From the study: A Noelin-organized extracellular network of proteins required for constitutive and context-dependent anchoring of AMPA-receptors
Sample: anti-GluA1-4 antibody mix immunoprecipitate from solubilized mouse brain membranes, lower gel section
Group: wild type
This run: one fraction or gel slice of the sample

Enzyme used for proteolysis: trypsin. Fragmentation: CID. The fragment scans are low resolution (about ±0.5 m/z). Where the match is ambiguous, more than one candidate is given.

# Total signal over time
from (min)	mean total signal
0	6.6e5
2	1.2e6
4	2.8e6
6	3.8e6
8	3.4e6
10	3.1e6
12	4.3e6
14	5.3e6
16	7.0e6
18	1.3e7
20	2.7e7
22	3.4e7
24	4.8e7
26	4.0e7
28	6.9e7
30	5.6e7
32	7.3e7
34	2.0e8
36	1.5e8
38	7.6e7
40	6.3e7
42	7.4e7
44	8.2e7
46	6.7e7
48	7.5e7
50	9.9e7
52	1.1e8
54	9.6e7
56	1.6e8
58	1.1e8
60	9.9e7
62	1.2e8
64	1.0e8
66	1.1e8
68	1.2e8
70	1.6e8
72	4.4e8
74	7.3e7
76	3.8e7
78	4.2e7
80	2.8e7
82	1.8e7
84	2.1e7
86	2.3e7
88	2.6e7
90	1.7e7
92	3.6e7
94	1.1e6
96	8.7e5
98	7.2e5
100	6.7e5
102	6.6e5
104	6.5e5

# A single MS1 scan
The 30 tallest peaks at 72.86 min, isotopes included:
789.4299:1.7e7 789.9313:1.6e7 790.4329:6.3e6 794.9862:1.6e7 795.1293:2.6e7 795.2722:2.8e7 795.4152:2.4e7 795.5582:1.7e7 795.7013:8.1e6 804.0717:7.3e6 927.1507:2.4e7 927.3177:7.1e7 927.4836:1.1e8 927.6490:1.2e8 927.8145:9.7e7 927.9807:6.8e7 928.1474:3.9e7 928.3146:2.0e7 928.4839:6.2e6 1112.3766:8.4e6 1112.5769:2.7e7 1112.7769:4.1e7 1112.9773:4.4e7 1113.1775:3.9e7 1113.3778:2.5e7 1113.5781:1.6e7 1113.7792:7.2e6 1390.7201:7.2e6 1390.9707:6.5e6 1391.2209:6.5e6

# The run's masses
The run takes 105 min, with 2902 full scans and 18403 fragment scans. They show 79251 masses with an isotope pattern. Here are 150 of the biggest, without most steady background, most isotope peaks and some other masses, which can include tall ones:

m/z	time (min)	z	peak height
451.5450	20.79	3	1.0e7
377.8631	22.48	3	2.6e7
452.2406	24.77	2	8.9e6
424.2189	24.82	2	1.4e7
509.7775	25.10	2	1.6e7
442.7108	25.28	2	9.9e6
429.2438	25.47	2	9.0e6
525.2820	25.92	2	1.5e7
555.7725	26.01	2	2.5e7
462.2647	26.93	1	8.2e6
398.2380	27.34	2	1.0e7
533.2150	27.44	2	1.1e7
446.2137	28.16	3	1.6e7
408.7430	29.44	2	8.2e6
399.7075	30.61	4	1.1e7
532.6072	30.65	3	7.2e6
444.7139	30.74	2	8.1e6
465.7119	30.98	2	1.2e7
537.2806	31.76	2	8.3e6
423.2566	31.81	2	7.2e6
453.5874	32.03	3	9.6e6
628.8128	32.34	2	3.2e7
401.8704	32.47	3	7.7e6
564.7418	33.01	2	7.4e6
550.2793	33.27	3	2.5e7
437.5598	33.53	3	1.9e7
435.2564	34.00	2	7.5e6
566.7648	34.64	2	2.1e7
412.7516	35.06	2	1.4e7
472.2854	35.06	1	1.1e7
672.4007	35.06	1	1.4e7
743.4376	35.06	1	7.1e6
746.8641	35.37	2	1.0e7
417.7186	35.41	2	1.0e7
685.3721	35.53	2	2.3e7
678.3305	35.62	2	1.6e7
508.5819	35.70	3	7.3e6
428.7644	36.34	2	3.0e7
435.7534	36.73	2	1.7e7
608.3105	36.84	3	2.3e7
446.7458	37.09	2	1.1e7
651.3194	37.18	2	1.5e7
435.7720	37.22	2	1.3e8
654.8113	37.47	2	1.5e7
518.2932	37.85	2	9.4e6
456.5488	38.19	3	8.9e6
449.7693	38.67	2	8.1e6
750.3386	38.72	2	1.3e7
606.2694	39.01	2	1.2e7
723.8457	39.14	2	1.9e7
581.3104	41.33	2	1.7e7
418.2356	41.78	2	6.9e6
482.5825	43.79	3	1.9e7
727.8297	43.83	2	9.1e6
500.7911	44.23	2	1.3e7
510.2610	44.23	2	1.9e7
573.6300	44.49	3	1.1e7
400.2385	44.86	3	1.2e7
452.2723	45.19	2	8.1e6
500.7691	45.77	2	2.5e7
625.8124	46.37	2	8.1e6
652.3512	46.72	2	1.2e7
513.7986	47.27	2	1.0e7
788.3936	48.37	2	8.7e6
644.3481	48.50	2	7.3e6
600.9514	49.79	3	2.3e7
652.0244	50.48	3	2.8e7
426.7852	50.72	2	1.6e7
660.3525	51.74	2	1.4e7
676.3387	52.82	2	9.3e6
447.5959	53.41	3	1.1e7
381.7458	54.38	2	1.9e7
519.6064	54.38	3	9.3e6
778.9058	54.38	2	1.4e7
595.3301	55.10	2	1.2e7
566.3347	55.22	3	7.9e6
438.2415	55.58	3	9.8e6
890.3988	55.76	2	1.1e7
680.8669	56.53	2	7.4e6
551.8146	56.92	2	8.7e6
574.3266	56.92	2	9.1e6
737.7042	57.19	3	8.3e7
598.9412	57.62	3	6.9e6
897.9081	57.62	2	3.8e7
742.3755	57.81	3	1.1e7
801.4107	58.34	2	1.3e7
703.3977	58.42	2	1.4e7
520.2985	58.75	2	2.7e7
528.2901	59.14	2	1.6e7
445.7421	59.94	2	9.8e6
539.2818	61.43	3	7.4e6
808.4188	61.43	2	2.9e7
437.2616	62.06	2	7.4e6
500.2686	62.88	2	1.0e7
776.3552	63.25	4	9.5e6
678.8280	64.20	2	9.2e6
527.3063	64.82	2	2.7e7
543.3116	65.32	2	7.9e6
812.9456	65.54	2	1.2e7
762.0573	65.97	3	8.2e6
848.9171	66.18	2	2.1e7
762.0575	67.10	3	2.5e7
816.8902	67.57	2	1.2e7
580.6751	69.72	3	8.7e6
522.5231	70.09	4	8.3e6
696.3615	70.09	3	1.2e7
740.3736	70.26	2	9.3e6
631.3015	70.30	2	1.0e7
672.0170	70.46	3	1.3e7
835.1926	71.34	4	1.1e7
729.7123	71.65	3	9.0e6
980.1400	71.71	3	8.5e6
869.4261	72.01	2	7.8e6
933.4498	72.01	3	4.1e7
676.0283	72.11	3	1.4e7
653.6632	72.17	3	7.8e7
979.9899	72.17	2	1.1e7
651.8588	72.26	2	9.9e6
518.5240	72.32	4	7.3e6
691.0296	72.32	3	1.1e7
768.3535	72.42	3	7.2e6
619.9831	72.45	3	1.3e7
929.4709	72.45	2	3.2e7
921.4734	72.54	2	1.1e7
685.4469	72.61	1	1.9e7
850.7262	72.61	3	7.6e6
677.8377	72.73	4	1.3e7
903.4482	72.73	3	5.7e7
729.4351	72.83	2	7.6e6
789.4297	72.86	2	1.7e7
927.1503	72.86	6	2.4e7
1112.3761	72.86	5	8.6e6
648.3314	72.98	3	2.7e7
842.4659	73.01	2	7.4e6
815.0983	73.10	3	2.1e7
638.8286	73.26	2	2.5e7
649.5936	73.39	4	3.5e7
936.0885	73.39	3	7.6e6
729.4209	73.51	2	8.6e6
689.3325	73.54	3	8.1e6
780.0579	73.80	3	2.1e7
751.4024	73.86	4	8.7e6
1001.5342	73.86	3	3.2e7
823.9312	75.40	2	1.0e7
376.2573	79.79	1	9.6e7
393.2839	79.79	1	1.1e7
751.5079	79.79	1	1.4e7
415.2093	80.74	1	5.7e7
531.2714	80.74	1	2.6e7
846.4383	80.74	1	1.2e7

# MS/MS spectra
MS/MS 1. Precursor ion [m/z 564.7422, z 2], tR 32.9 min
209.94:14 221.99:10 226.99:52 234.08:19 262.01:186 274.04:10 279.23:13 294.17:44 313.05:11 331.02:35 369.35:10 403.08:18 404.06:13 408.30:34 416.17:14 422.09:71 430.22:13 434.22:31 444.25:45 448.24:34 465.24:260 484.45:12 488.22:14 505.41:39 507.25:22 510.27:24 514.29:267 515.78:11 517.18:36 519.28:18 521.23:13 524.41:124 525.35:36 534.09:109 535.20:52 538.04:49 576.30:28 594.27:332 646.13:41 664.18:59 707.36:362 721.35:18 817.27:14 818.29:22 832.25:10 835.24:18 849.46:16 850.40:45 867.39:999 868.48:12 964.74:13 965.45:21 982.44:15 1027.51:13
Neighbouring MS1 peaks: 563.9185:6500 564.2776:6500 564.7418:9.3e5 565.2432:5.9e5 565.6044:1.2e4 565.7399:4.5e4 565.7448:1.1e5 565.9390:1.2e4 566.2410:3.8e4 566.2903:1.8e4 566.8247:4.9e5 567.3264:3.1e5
Suggested sequence: TC(+57.02)C(+57.02)LEGNFK, 99%
Interpreted peaks: 262.01 (b2); 294.17 (y2); 408.30 (y3); 422.09 (b3); 434.22 (y7++); 448.24 (y4-NH3); 465.24 (y4); 507.25 (a4); 514.29 (y8++); 517.18 (b4-H2O); 535.20 (b4); 576.30 (y5-H2O); 594.27 (y5); 646.13 (b5-H2O); 664.18 (b5); 707.36 (y6); 818.29 (b7-NH3); 850.40 (y7-NH3); 867.39 (y7); 868.48 (y7 13C); 965.45 (b8-NH3)

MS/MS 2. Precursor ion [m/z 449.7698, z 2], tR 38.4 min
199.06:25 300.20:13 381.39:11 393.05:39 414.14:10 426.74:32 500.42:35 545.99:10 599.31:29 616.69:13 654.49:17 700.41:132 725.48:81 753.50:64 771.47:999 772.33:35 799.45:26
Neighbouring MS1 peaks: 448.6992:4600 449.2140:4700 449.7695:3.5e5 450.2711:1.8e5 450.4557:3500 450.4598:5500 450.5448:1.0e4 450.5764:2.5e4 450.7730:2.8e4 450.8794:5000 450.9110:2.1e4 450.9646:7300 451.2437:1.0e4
Suggested sequence: VLSVDIPR, 90%
Interpreted peaks: 300.20 (b3); 500.42 (y4); 599.31 (y5); 799.45 (y7)

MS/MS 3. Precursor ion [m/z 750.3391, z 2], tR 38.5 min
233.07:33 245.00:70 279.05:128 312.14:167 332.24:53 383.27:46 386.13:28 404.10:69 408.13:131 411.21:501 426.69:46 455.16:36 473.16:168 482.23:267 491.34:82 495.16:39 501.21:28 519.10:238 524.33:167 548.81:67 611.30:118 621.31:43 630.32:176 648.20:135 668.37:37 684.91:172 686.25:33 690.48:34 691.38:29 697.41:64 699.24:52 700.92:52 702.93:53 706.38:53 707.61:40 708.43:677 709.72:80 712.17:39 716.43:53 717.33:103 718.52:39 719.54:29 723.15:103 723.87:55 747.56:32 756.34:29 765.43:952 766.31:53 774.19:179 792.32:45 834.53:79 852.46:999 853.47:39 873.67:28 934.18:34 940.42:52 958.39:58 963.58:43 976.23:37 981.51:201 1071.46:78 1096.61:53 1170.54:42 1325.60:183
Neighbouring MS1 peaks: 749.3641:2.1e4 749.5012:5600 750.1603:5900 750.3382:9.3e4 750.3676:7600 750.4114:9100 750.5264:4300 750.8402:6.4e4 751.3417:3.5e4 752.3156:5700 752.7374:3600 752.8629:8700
Suggested sequence: (-17.03)-QEYDESGPSIVHR, 99%
Interpreted peaks: 312.14 (y2); 383.27 (y7++); 386.13 (b3-H2O); 404.10 (b3); 411.21 (y3); 426.69 (y8++); 482.23 (y9-H2O++); 491.34 (y9++); 501.21 (b4-H2O); 519.10 (b4); 524.33 (y4); 548.81 (y10++); 611.30 (y5); 630.32 (y11++ or b5-H2O); 648.20 (b5); 690.48 (y6-H2O); 708.43 (y6); 717.33 (b6-H2O); 718.52 (b6-H2O 13C); 765.43 (y7); 766.31 (y7 13C); 774.19 (b7-H2O); 792.32 (b7); 834.53 (y8-H2O); 852.46 (y8); 853.47 (y8 13C); 958.39 (b9-H2O); 963.58 (y9-H2O); 976.23 (b9); 981.51 (y9); 1071.46 (b10-H2O); 1096.61 (y10); 1170.54 (b11-H2O); 1325.60 (b12)

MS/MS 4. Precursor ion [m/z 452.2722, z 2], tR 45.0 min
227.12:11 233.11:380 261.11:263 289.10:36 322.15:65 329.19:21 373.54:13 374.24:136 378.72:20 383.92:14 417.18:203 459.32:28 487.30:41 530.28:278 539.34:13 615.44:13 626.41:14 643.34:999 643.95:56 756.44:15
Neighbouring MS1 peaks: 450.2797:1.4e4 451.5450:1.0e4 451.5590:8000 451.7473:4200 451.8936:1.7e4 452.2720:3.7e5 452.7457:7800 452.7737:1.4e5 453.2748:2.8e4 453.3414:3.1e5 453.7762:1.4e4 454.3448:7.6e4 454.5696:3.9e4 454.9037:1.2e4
Suggested sequence: FILIQNR, 98%
Interpreted peaks: 233.11 (a2); 261.11 (b2); 289.10 (y2); 322.15 (y5++); 374.24 (b3); 378.72 (y6++); 417.18 (y3); 459.32 (a4); 487.30 (b4); 530.28 (y4); 615.44 (b5); 643.34 (y5)

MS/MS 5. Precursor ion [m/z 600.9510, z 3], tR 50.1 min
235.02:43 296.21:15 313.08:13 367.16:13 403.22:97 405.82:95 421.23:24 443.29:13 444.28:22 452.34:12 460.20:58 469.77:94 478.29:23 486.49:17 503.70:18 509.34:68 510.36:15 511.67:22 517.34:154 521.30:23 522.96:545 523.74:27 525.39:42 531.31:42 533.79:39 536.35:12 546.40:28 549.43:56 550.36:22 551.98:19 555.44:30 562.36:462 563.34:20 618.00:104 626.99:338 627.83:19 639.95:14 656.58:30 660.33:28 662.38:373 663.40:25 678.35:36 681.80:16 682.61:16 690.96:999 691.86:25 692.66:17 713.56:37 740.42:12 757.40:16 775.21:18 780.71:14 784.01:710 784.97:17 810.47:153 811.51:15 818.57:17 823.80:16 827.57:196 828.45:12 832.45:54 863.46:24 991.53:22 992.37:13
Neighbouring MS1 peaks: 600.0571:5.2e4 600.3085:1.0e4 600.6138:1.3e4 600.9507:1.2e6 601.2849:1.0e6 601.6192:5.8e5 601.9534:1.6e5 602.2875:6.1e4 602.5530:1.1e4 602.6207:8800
Suggested sequence: FSWGAEGQKPGFGYGGR, 99%
Interpreted peaks: 235.02 (b2); 403.22 (b3-H2O); 405.82 (y8++); 421.23 (b3); 460.20 (b4-H2O); 469.77 (y9++); 478.29 (b4); 509.34 (y5); 510.36 (y5 13C); 517.34 (y15-H2O+++ or y15-NH3+++); 521.30 (a5); 522.96 (y15+++); 531.31 (b5-H2O); 533.79 (y10++); 549.43 (b5); 550.36 (b5 13C); 562.36 (y11++); 618.00 (y12-H2O++); 626.99 (y12++); 656.58 (y6); 660.33 (b6-H2O); 662.38 (y13++); 678.35 (b6); 690.96 (y14++); 713.56 (y7); 784.01 (y15++); 810.47 (y8); 811.51 (y8 13C); 827.57 (y16++); 863.46 (b8); 991.53 (b9); 992.37 (b9 13C)

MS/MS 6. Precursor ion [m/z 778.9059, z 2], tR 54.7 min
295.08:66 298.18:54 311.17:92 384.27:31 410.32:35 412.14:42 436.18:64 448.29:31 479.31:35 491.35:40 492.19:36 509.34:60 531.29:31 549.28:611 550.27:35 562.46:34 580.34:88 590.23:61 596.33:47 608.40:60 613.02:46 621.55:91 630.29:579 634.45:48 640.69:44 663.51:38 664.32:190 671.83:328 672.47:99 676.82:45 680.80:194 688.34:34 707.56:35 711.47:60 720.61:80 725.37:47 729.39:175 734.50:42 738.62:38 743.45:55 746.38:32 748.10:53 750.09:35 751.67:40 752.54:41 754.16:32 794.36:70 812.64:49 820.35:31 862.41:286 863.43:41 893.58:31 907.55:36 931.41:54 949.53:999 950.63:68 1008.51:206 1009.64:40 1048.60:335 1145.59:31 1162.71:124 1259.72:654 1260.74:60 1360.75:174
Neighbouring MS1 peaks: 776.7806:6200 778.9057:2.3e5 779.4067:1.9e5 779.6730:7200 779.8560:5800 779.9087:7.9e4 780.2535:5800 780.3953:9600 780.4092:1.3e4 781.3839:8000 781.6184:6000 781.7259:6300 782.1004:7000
Suggested sequence: VPTPNVSVVDLTC(+57.02)R, 99%
Interpreted peaks: 298.18 (b3); 436.18 (y3); 491.35 (b5-H2O); 509.34 (b5); 531.29 (y4-H2O); 549.28 (y4); 550.27 (y4 13C); 580.34 (a6); 608.40 (b6); 621.55 (y11-H2O++); 630.29 (y11++); 664.32 (y5); 671.83 (y12-H2O++); 680.80 (y12++); 720.61 (y13-H2O++); 729.39 (y13++); 746.38 (y6-NH3); 794.36 (b8); 862.41 (y7); 863.43 (y7 13C); 893.58 (b9); 931.41 (y8-H2O); 949.53 (y8); 950.63 (y8 13C); 1008.51 (b10); 1009.64 (b10 13C); 1048.60 (y9); 1145.59 (y10-NH3); 1162.71 (y10); 1259.72 (y11); 1260.74 (y11 13C); 1360.75 (y12)

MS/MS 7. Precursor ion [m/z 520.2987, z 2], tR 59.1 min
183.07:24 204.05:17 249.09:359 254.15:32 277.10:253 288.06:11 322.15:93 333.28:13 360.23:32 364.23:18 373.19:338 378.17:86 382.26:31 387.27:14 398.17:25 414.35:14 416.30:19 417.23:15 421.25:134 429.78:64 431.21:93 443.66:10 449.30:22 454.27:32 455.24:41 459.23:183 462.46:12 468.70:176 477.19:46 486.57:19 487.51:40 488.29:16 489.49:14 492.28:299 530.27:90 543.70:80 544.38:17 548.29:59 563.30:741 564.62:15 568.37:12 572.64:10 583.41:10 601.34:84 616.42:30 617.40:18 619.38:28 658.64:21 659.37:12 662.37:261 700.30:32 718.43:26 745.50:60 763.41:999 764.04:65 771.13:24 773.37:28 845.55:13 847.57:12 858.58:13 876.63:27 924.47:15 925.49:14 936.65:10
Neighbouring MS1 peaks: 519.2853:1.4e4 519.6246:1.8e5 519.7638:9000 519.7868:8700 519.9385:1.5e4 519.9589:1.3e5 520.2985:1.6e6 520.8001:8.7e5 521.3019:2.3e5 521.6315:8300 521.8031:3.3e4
Suggested sequence: YLTVAAVFR, 99%
Interpreted peaks: 249.09 (a2); 277.10 (b2); 322.15 (y2); 360.23 (b3-H2O); 373.19 (y7-H2O++); 378.17 (b3); 382.26 (y7++); 421.25 (y3); 429.78 (y8-H2O++); 449.30 (a4); 459.23 (b4-H2O); 477.19 (b4); 492.28 (y4); 530.27 (b5-H2O); 548.29 (b5); 563.30 (y5); 601.34 (b6-H2O); 619.38 (b6); 662.37 (y6); 700.30 (b7-H2O); 718.43 (b7); 745.50 (y7-H2O); 763.41 (y7); 876.63 (y8)

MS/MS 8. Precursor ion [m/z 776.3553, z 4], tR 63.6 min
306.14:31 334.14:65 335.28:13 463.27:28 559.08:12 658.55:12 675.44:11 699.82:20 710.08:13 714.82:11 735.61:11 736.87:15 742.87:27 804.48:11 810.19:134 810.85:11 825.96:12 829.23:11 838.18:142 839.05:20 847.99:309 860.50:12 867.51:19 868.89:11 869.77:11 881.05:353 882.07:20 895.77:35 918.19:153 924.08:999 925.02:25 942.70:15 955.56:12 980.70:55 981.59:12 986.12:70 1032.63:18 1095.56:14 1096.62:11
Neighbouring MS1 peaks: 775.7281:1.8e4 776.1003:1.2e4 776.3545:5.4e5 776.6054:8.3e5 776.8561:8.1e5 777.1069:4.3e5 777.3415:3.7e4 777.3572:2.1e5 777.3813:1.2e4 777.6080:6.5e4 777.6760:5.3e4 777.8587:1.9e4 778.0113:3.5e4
Suggested sequence: FWEVISDEHGIDPTGSYHGDSDLQLER, 99%
Interpreted peaks: 306.14 (a2); 334.14 (b2); 463.27 (b3); 699.82 (y19+++); 742.87 (y20+++); 810.19 (y22+++); 838.18 (y15++); 847.99 (y23+++); 881.05 (y24+++); 895.77 (y16++); 918.19 (y25-H2O+++ or y25-NH3+++); 924.08 (y25+++); 980.70 (y18++); 986.12 (y26+++)

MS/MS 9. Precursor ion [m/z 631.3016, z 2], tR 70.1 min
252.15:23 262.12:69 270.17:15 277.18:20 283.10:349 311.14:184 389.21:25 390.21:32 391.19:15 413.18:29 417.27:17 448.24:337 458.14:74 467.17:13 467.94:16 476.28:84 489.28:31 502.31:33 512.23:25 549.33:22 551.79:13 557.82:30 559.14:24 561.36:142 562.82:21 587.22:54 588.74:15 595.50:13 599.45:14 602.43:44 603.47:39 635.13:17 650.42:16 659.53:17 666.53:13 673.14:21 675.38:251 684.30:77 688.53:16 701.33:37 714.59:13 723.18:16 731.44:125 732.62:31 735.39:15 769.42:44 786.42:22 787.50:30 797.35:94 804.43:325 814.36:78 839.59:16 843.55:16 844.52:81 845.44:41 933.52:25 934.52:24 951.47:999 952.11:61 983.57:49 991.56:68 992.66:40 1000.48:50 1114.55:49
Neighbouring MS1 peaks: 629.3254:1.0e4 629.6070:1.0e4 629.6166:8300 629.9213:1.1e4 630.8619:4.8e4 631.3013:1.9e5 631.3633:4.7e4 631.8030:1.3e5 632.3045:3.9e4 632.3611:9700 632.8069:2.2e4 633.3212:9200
Suggested sequence: FYFENLWSR, 99%
Interpreted peaks: 262.12 (y2); 283.10 (a2); 311.14 (b2); 448.24 (y3); 458.14 (b3); 476.28 (y7++); 557.82 (y8++); 561.36 (y4); 587.22 (b4); 675.38 (y5); 684.30 (b5-NH3); 701.33 (b5); 797.35 (b6-NH3); 804.43 (y6); 814.36 (b6); 933.52 (y7-H2O); 951.47 (y7); 983.57 (b7-NH3); 1000.48 (b7); 1114.55 (y8)

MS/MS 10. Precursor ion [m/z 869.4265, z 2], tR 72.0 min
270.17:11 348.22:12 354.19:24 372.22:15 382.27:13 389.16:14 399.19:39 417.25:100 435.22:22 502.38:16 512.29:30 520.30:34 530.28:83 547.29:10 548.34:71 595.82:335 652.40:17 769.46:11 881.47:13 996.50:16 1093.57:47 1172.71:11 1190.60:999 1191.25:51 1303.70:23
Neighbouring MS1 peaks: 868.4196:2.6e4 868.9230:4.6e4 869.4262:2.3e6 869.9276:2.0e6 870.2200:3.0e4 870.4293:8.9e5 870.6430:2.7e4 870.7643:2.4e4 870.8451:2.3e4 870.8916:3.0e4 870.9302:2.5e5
Suggested sequence: SISFIPPDGEFELMR, 99%
Interpreted peaks: 270.17 (b3-H2O); 417.25 (b4-H2O); 435.22 (b4); 520.30 (a5); 530.28 (y4-H2O or b5-H2O); 595.82 (y10++); 1093.57 (y9); 1190.60 (y10); 1303.70 (y11)

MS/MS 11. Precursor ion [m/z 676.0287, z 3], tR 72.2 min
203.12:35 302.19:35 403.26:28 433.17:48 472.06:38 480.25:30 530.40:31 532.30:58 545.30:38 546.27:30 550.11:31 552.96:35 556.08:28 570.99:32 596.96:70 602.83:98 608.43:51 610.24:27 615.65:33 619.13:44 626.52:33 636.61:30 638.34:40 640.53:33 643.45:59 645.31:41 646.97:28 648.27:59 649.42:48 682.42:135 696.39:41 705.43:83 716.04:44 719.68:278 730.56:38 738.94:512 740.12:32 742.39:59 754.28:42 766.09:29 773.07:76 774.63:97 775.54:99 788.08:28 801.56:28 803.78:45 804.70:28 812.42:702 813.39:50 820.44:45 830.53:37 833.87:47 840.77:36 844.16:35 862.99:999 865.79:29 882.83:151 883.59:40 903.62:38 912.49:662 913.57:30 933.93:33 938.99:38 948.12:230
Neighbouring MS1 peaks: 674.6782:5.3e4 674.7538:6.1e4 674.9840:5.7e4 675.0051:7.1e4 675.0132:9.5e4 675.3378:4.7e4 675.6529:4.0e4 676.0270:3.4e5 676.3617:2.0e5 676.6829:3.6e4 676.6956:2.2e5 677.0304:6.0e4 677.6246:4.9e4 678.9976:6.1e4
Suggested sequence: MAVTFIGNSTAIQELFKR, 99%
Interpreted peaks: 203.12 (b2); 302.19 (b3); 403.26 (b4); 532.30 (b5-H2O); 596.96 (y10++); 602.83 (y16-H2O+++); 682.42 (y12++); 738.94 (y13++); 812.42 (y14++); 820.44 (y6); 862.99 (y15++); 912.49 (y16++); 948.12 (y17++)

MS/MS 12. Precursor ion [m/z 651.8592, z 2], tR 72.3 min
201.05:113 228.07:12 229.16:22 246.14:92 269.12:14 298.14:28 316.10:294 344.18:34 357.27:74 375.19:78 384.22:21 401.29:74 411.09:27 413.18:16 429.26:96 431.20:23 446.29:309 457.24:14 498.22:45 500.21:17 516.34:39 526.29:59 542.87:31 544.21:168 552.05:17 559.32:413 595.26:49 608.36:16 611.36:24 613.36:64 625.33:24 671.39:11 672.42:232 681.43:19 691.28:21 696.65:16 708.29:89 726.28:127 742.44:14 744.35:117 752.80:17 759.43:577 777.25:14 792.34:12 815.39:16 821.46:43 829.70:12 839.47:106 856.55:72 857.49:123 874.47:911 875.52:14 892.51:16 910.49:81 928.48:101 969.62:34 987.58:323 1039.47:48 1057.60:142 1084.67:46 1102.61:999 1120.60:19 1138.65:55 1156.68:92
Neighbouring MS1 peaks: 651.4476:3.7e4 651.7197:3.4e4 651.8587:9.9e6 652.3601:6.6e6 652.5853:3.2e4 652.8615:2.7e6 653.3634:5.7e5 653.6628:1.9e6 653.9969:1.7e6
Suggested sequence: SLDLDSIIAEVK, 99%
Interpreted peaks: 201.05 (b2); 229.16 (y2-NH3); 246.14 (y2); 298.14 (b3-H2O); 316.10 (b3); 357.27 (y3-H2O); 375.19 (y3); 401.29 (a4); 411.09 (b4-H2O); 429.26 (b4); 446.29 (y4); 516.34 (a5); 526.29 (b5-H2O); 542.87 (y10-H2O++); 544.21 (b5); 559.32 (y5); 613.36 (b6-H2O); 672.42 (y6); 726.28 (b7-H2O); 744.35 (b7); 759.43 (y7); 839.47 (b8-H2O); 856.55 (y8-H2O); 857.49 (b8); 874.47 (y8); 875.52 (y8 13C); 910.49 (b9-H2O); 928.48 (b9); 969.62 (y9-H2O); 987.58 (y9); 1039.47 (b10-H2O); 1057.60 (b10); 1084.67 (y10-H2O); 1102.61 (y10); 1138.65 (b11-H2O); 1156.68 (b11)

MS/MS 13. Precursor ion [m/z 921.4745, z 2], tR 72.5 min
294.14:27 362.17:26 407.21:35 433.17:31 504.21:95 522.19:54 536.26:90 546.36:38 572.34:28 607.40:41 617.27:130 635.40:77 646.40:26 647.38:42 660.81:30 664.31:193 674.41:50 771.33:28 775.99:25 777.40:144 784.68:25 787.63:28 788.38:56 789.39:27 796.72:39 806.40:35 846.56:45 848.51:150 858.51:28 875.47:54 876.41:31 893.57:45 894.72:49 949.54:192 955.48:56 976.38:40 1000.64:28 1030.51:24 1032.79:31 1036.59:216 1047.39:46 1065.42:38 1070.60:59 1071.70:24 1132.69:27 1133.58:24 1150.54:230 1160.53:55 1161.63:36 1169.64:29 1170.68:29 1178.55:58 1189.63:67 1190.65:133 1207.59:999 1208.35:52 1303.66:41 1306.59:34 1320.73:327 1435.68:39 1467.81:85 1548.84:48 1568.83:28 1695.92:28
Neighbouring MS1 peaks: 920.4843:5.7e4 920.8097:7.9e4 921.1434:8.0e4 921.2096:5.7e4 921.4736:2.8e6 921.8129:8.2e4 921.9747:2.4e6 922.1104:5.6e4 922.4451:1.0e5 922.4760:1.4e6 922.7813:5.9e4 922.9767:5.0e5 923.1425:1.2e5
Suggested sequence: MAATFIGNSTAIQELFK, 99%
Interpreted peaks: 294.14 (y2); 407.21 (y3); 504.21 (b5-H2O); 522.19 (b5); 536.26 (y4); 607.40 (a6); 617.27 (b6-H2O); 635.40 (b6); 646.40 (y5-H2O); 647.38 (y5-NH3); 660.81 (y12++); 664.31 (y5); 674.41 (b7-H2O); 777.40 (y6); 788.38 (b8-H2O); 806.40 (b8); 848.51 (y7); 875.47 (b9-H2O); 949.54 (y8); 976.38 (b10-H2O); 1036.59 (y9); 1047.39 (b11-H2O); 1065.42 (b11); 1132.69 (y10-H2O); 1150.54 (y10); 1160.53 (b12-H2O); 1178.55 (b12); 1189.63 (y11-H2O); 1190.65 (y11-NH3); 1207.59 (y11); 1303.66 (y12-NH3); 1306.59 (b13); 1320.73 (y12); 1435.68 (b14); 1467.81 (y13); 1548.84 (b15); 1568.83 (y14); 1695.92 (b16)

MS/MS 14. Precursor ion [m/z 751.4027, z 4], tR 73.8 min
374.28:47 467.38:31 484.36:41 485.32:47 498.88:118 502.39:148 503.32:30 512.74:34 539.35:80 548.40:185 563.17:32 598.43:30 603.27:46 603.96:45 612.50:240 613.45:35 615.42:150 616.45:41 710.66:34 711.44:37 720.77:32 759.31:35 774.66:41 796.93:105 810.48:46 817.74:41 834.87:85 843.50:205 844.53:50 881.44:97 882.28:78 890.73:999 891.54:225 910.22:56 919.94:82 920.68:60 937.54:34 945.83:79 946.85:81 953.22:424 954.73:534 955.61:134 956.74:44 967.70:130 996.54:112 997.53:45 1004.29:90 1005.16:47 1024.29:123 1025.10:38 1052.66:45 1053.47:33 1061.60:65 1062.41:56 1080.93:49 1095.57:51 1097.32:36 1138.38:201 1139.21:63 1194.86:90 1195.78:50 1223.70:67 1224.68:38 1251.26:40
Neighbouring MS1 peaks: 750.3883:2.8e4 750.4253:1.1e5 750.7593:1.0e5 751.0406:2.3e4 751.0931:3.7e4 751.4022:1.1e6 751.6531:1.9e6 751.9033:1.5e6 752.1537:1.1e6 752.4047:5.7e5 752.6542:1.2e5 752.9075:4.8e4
Suggested sequence: AHVTLGC(+57.02)AADVQPVQTGLDLLDILQQVK, 99%
Interpreted peaks: 374.28 (y3); 484.36 (y4-H2O); 485.32 (y4-NH3); 498.88 (b10++); 502.39 (y4); 503.32 (y4 13C); 548.40 (b11++); 598.43 (y5-NH3); 612.50 (b12++); 615.42 (y5); 616.45 (y5 13C); 774.66 (b15++); 810.48 (b8); 843.50 (y7); 881.44 (b9); 890.73 (y16++); 910.22 (b18++); 954.73 (y17++); 967.70 (b19++); 996.54 (b10); 997.53 (b10 13C); 1004.29 (y18++); 1024.29 (b20++); 1061.60 (y19++); 1095.57 (b11); 1097.32 (y20++); 1138.38 (b22++); 1194.86 (b23++); 1223.70 (b12); 1224.68 (b12 13C); 1251.26 (b24++)

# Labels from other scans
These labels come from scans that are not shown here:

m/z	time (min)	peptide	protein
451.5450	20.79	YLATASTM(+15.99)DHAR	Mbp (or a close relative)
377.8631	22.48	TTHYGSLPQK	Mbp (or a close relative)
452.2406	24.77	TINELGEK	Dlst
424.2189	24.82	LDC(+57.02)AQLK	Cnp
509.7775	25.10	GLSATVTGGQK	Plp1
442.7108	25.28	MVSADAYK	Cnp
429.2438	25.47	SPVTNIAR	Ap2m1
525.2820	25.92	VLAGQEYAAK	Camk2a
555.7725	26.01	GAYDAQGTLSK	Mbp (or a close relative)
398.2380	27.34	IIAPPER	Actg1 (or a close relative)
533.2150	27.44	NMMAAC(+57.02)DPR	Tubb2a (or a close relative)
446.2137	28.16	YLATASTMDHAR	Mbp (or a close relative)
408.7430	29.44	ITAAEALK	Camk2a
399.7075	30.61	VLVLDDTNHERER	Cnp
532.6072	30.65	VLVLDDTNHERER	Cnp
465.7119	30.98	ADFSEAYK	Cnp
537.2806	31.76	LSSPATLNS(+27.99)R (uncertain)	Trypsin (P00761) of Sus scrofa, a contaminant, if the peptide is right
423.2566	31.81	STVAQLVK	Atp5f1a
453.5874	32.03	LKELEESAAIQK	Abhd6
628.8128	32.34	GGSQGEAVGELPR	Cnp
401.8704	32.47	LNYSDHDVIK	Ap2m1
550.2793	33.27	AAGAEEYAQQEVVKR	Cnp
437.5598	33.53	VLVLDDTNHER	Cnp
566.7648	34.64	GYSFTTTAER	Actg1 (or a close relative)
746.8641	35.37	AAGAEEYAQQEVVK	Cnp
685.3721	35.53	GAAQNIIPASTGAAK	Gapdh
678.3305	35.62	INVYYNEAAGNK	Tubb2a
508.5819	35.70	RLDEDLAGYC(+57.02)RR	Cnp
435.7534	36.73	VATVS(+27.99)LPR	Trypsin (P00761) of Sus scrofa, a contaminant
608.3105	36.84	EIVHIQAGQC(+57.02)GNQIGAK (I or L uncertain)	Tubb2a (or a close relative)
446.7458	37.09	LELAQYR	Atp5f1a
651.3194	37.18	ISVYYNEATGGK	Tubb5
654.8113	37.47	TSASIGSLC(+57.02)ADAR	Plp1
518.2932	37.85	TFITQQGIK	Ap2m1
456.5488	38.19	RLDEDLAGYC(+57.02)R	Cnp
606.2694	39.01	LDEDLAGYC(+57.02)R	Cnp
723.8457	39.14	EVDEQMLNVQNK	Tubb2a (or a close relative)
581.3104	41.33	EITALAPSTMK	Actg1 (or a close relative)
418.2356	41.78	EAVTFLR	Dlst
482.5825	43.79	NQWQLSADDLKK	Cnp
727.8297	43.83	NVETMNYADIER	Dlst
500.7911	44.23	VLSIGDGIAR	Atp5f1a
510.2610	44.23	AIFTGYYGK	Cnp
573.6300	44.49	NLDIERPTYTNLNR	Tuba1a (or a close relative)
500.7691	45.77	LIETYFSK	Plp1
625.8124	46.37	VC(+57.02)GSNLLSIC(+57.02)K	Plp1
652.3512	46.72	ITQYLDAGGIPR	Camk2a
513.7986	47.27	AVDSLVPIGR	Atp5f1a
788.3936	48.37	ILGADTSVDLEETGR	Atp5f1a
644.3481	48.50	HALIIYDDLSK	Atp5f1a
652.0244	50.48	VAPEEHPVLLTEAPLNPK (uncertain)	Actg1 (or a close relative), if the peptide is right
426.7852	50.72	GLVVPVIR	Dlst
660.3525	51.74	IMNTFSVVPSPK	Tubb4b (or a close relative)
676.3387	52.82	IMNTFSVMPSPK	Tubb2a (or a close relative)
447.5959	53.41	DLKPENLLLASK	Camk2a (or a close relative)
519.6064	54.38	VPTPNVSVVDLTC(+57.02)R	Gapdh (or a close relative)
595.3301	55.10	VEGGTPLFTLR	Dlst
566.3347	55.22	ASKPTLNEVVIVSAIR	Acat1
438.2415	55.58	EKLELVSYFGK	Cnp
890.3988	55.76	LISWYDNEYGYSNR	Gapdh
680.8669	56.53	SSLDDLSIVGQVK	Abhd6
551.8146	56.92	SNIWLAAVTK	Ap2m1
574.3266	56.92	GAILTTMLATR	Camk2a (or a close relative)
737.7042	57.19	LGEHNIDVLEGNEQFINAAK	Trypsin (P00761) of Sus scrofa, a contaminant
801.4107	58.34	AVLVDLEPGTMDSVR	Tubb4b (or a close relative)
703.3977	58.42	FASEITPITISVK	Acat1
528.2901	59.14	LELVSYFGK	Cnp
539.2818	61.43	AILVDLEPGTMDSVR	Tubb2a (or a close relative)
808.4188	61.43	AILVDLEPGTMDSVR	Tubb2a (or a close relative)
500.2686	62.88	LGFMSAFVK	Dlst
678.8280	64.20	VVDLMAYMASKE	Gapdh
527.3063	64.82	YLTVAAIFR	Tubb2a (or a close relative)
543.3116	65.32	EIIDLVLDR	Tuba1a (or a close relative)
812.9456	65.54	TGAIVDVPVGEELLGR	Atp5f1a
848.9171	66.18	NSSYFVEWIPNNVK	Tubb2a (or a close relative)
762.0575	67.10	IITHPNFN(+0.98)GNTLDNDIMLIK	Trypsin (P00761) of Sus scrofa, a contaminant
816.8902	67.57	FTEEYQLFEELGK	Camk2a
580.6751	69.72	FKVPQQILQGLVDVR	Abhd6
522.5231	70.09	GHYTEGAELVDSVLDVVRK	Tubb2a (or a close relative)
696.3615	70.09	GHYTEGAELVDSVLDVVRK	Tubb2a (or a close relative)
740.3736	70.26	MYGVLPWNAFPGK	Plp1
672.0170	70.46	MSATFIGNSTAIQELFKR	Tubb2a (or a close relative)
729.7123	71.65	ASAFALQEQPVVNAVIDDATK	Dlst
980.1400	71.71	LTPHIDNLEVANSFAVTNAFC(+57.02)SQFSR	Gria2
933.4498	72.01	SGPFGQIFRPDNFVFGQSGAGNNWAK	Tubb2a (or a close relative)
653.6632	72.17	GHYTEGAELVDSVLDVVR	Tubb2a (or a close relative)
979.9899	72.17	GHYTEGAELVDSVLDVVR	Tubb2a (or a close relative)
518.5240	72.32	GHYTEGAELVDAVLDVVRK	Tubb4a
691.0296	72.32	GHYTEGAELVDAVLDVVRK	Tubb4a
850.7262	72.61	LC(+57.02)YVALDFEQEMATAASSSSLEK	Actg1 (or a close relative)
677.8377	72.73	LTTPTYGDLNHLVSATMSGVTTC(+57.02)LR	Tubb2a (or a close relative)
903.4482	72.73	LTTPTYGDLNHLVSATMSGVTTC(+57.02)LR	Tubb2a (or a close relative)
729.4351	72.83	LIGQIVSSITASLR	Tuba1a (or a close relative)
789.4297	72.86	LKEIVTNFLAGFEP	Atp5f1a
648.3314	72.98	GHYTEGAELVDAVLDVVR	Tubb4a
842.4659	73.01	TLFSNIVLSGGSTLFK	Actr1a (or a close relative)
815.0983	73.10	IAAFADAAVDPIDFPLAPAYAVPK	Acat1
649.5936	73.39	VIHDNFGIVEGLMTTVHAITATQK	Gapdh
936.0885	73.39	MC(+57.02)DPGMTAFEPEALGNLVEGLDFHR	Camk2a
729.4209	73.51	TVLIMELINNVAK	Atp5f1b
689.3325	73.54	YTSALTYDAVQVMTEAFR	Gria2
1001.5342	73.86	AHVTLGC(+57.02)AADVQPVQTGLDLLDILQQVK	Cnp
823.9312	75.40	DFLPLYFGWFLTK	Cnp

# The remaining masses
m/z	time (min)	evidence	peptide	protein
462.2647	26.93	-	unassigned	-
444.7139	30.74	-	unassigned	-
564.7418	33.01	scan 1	TC(+57.02)C(+57.02)LEGNFK	Cacng2
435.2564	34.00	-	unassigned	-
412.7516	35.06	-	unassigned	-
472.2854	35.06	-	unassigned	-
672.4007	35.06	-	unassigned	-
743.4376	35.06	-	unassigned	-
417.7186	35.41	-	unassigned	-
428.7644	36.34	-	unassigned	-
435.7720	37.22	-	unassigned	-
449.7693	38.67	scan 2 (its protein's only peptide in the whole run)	VLSVDIPR	Srbd1 (rests on one peptide)
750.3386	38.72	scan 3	(-17.03)-QEYDESGPSIVHR	Actg1 (or a close relative)
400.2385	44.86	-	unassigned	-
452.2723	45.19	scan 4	FILIQNR	Ap2s1
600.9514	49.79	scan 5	FSWGAEGQKPGFGYGGR	Mbp (or a close relative)
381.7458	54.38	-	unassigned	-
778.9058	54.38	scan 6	VPTPNVSVVDLTC(+57.02)R	Gapdh (or a close relative)
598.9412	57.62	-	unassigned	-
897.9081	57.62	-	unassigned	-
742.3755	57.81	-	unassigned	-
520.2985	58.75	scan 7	YLTVAAVFR	Tubb4b (or a close relative)
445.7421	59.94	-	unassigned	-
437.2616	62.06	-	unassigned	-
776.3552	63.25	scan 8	FWEVISDEHGIDPTGSYHGDSDLQLER	Tubb2a (or a close relative)
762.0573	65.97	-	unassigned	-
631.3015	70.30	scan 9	FYFENLWSR	Camk2a
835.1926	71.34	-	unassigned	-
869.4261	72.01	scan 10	SISFIPPDGEFELMR	Ap2m1
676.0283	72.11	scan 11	MAVTFIGNSTAIQELFKR	Tubb5
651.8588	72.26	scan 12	SLDLDSIIAEVK	KRT1 of Homo sapiens (or a close relative), a contaminant
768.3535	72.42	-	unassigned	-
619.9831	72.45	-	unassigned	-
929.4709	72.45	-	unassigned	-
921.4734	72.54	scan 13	MAATFIGNSTAIQELFK	Tubb4a
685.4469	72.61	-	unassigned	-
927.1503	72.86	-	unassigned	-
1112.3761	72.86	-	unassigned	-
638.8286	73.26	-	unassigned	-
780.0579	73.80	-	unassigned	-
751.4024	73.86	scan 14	AHVTLGC(+57.02)AADVQPVQTGLDLLDILQQVK	Cnp
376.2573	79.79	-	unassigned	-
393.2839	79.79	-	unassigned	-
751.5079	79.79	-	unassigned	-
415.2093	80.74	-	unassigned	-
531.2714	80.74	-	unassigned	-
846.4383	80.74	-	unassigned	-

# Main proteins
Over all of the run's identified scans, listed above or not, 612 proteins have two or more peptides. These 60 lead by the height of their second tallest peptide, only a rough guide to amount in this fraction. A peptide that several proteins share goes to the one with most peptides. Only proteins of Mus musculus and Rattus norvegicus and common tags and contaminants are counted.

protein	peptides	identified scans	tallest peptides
Trypsin (P00761, Sus scrofa), a common contaminant	27	197	1.8e8 8.3e7 7.1e7
Tubulin beta-2A chain (Tubb2a, Q7TMM9)	63	466	7.8e7 5.7e7 4.4e7
Isoform 4 of Myelin basic protein (Mbp, P04370-4) (or a close relative)	23	157	6.7e7 3.5e7 2.7e7
2',3'-cyclic-nucleotide 3'-phosphodiesterase (Cnp, P16330)	61	241	3.2e7 3.2e7 2.5e7
Glyceraldehyde-3-phosphate dehydrogenase (Gapdh, P16858)	43	146	3.5e7 2.3e7 1.4e7
Actin, cytoplasmic 2 (Actg1, P63260)	39	138	2.8e7 2.1e7 1.7e7
Acetyl-CoA acetyltransferase, mitochondrial (Acat1, Q8QZT1)	37	125	2.1e7 2.1e7 1.4e7
Myelin proteolipid protein (Plp1, P60202)	14	44	2.5e7 1.6e7 1.5e7
Tubulin beta-4B chain (Tubb4b, P68372)	12	86	2.7e7 1.4e7 1.3e7
Tubulin beta-5 chain (Tubb5, P99024)	5	21	1.5e7 1.4e7 1.0e7
ATP synthase F(1) complex subunit alpha, mitochondrial (Atp5f1a, Q03265)	46	126	1.7e7 1.3e7 1.2e7
Calcium/calmodulin-dependent protein kinase type II subunit alpha (Camk2a, P11798)	33	111	1.5e7 1.2e7 1.2e7
Dihydrolipoyllysine-residue succinyltransferase component of 2-oxoglutarate dehydrogenase complex, mitochondrial (Dlst, Q9D2G2)	25	79	1.6e7 1.2e7 1.0e7
Tubulin beta-4A chain (Tubb4a, Q9D6F9)	9	30	2.7e7 1.1e7 1.1e7
AP-2 complex subunit mu (Ap2m1, P84091)	33	104	9.4e6 9.0e6 8.7e6
Monoacylglycerol lipase ABHD6 (Abhd6, Q8R2Y0)	31	86	9.6e6 8.7e6 7.4e6
Glutamate receptor 2 (Gria2, P23819)	50	140	8.5e6 8.1e6 4.1e6
Tubulin alpha-1A chain (Tuba1a, P68369) (or a close relative)	32	135	1.1e7 7.9e6 7.6e6
Voltage-dependent calcium channel gamma-2 subunit (Cacng2, O88602)	10	53	1.8e7 7.4e6 5.1e6
Elongation factor Tu, mitochondrial (Tufm, Q8BFR5)	32	60	6.9e6 5.8e6 4.3e6
Tubulin beta-3 chain (Tubb3, Q9ERD7)	17	32	5.6e6 5.6e6 1.8e6
ATP synthase F(1) complex catalytic subunit beta, mitochondrial (Atp5f1b, P56480)	26	59	8.6e6 5.3e6 3.5e6
Proline-rich transmembrane protein 1 (Prrt1, O35449)	4	18	5.4e6 5.2e6 7.2e5
Voltage-dependent calcium channel gamma-3 subunit (Cacng3, Q9JJV5)	21	71	6.4e6 4.8e6 4.3e6
Protein cornichon homolog 2 (Cnih2, O35089)	7	15	6.3e6 4.4e6 1.2e6
Succinate--CoA ligase [ADP-forming] subunit beta, mitochondrial (Sucla2, Q9Z2I9)	31	52	4.4e6 4.3e6 4.3e6
Alpha-centractin (Actr1a, P61164)	26	46	7.4e6 4.3e6 4.2e6
Large ribosomal subunit protein uL10 (Rplp0, P14869)	14	31	4.7e6 4.3e6 3.3e6
DOMON domain-containing protein FRRS1L (Frrs1l, B1AXV0)	16	51	6.5e6 4.2e6 4.2e6
Glutamate receptor 3 (Gria3, Q9Z2W9)	20	47	4.3e6 4.2e6 3.8e6
Keratin, type I cytoskeletal 10 (KRT10, P13645, Homo sapiens), a common contaminant	33	56	7.0e6 4.0e6 3.4e6
Nucleotidyltransferase MB21D2 (Mb21d2, Q8C525)	26	43	4.5e6 4.0e6 2.9e6
Transcriptional activator protein Pur-alpha (Pura, P42669)	12	22	4.3e6 3.9e6 3.5e6
Voltage-dependent calcium channel gamma-8 subunit (Cacng8, Q8VHW2)	14	43	3.7e6 3.5e6 3.1e6
Keratin, type II cytoskeletal 1 (KRT1, P04264, Homo sapiens), a common contaminant	45	67	9.9e6 2.6e6 2.5e6
Large ribosomal subunit protein eL14 (Rpl14, Q9CR57)	6	11	2.7e6 2.4e6 2.0e6
Dynactin subunit 2 (Dctn2, Q99KJ8)	25	41	3.1e6 2.3e6 2.1e6
Lysophosphatidylserine lipase ABHD12 (Abhd12, Q99LR1)	25	40	3.2e6 2.3e6 1.6e6
Isocitrate dehydrogenase [NAD] subunit gamma 1, mitochondrial (Idh3g, P70404)	16	27	2.3e6 2.2e6 2.0e6
AP-2 complex subunit sigma (Ap2s1, P62743)	6	18	8.1e6 2.2e6 1.8e6
Large ribosomal subunit protein uL1 (Rpl10a, P53026)	10	18	2.8e6 2.1e6 1.6e6
Complement C1q subcomponent subunit B (C1qb, P14106)	7	9	2.4e6 2.1e6 1.4e6
Large ribosomal subunit protein eL27 (Rpl27, P61358)	7	9	2.5e6 2.0e6 5.6e5
Nucleotidyltransferase MB21D2 (Mb21d2, D3Z742)	5	8	2.0e6 2.0e6 1.3e6
Isocitrate dehydrogenase [NAD] subunit, mitochondrial (Idh3b, Q91VA7)	23	39	2.3e6 1.9e6 1.4e6
Gap junction alpha-1 protein (Gja1, P23242)	19	35	2.9e6 1.9e6 1.5e6
Large ribosomal subunit protein uL30 (Rpl7, P14148)	24	34	5.0e6 1.9e6 1.8e6
Large ribosomal subunit protein eL6 (Rpl6, P47911)	15	22	1.9e6 1.9e6 1.6e6
Glutamate receptor 1 (Gria1, P23818)	30	36	1.8e6 1.8e6 1.4e6
Elongation factor 1-alpha 1 (Eef1a1, P10126)	19	32	3.9e6 1.8e6 1.6e6
Glutamate receptor 4 (Gria4, Q9Z2W8)	17	23	4.3e6 1.8e6 5.6e5
Sodium/potassium-transporting ATPase subunit beta-1 (Atp1b1, P14094)	11	17	2.8e6 1.6e6 1.3e6
Large ribosomal subunit protein uL11 (Rpl12, P35979)	6	13	2.2e6 1.6e6 4.9e5
Large ribosomal subunit protein uL13 (Rpl13a, P19253)	8	12	1.8e6 1.6e6 9.7e5
Gamma-aminobutyric acid receptor subunit gamma-2 (Gabrg2, P22723)	8	10	1.9e6 1.6e6 7.8e5
Tubulin alpha-1B chain (Tuba1b, P05213) (or a close relative)	3	6	3.4e6 1.6e6 1.5e5
Large ribosomal subunit protein uL4 (Rpl4, Q9D8E6)	25	42	2.6e6 1.5e6 1.4e6
Glutamate dehydrogenase 1, mitochondrial (Glud1, P26443)	27	40	1.8e6 1.5e6 1.4e6
Large ribosomal subunit protein uL3 (Rpl3, P27659)	24	35	3.3e6 1.5e6 1.3e6
3-ketoacyl-CoA thiolase A, peroxisomal (Acaa1a, Q921H8)	18	31	1.9e6 1.5e6 1.5e6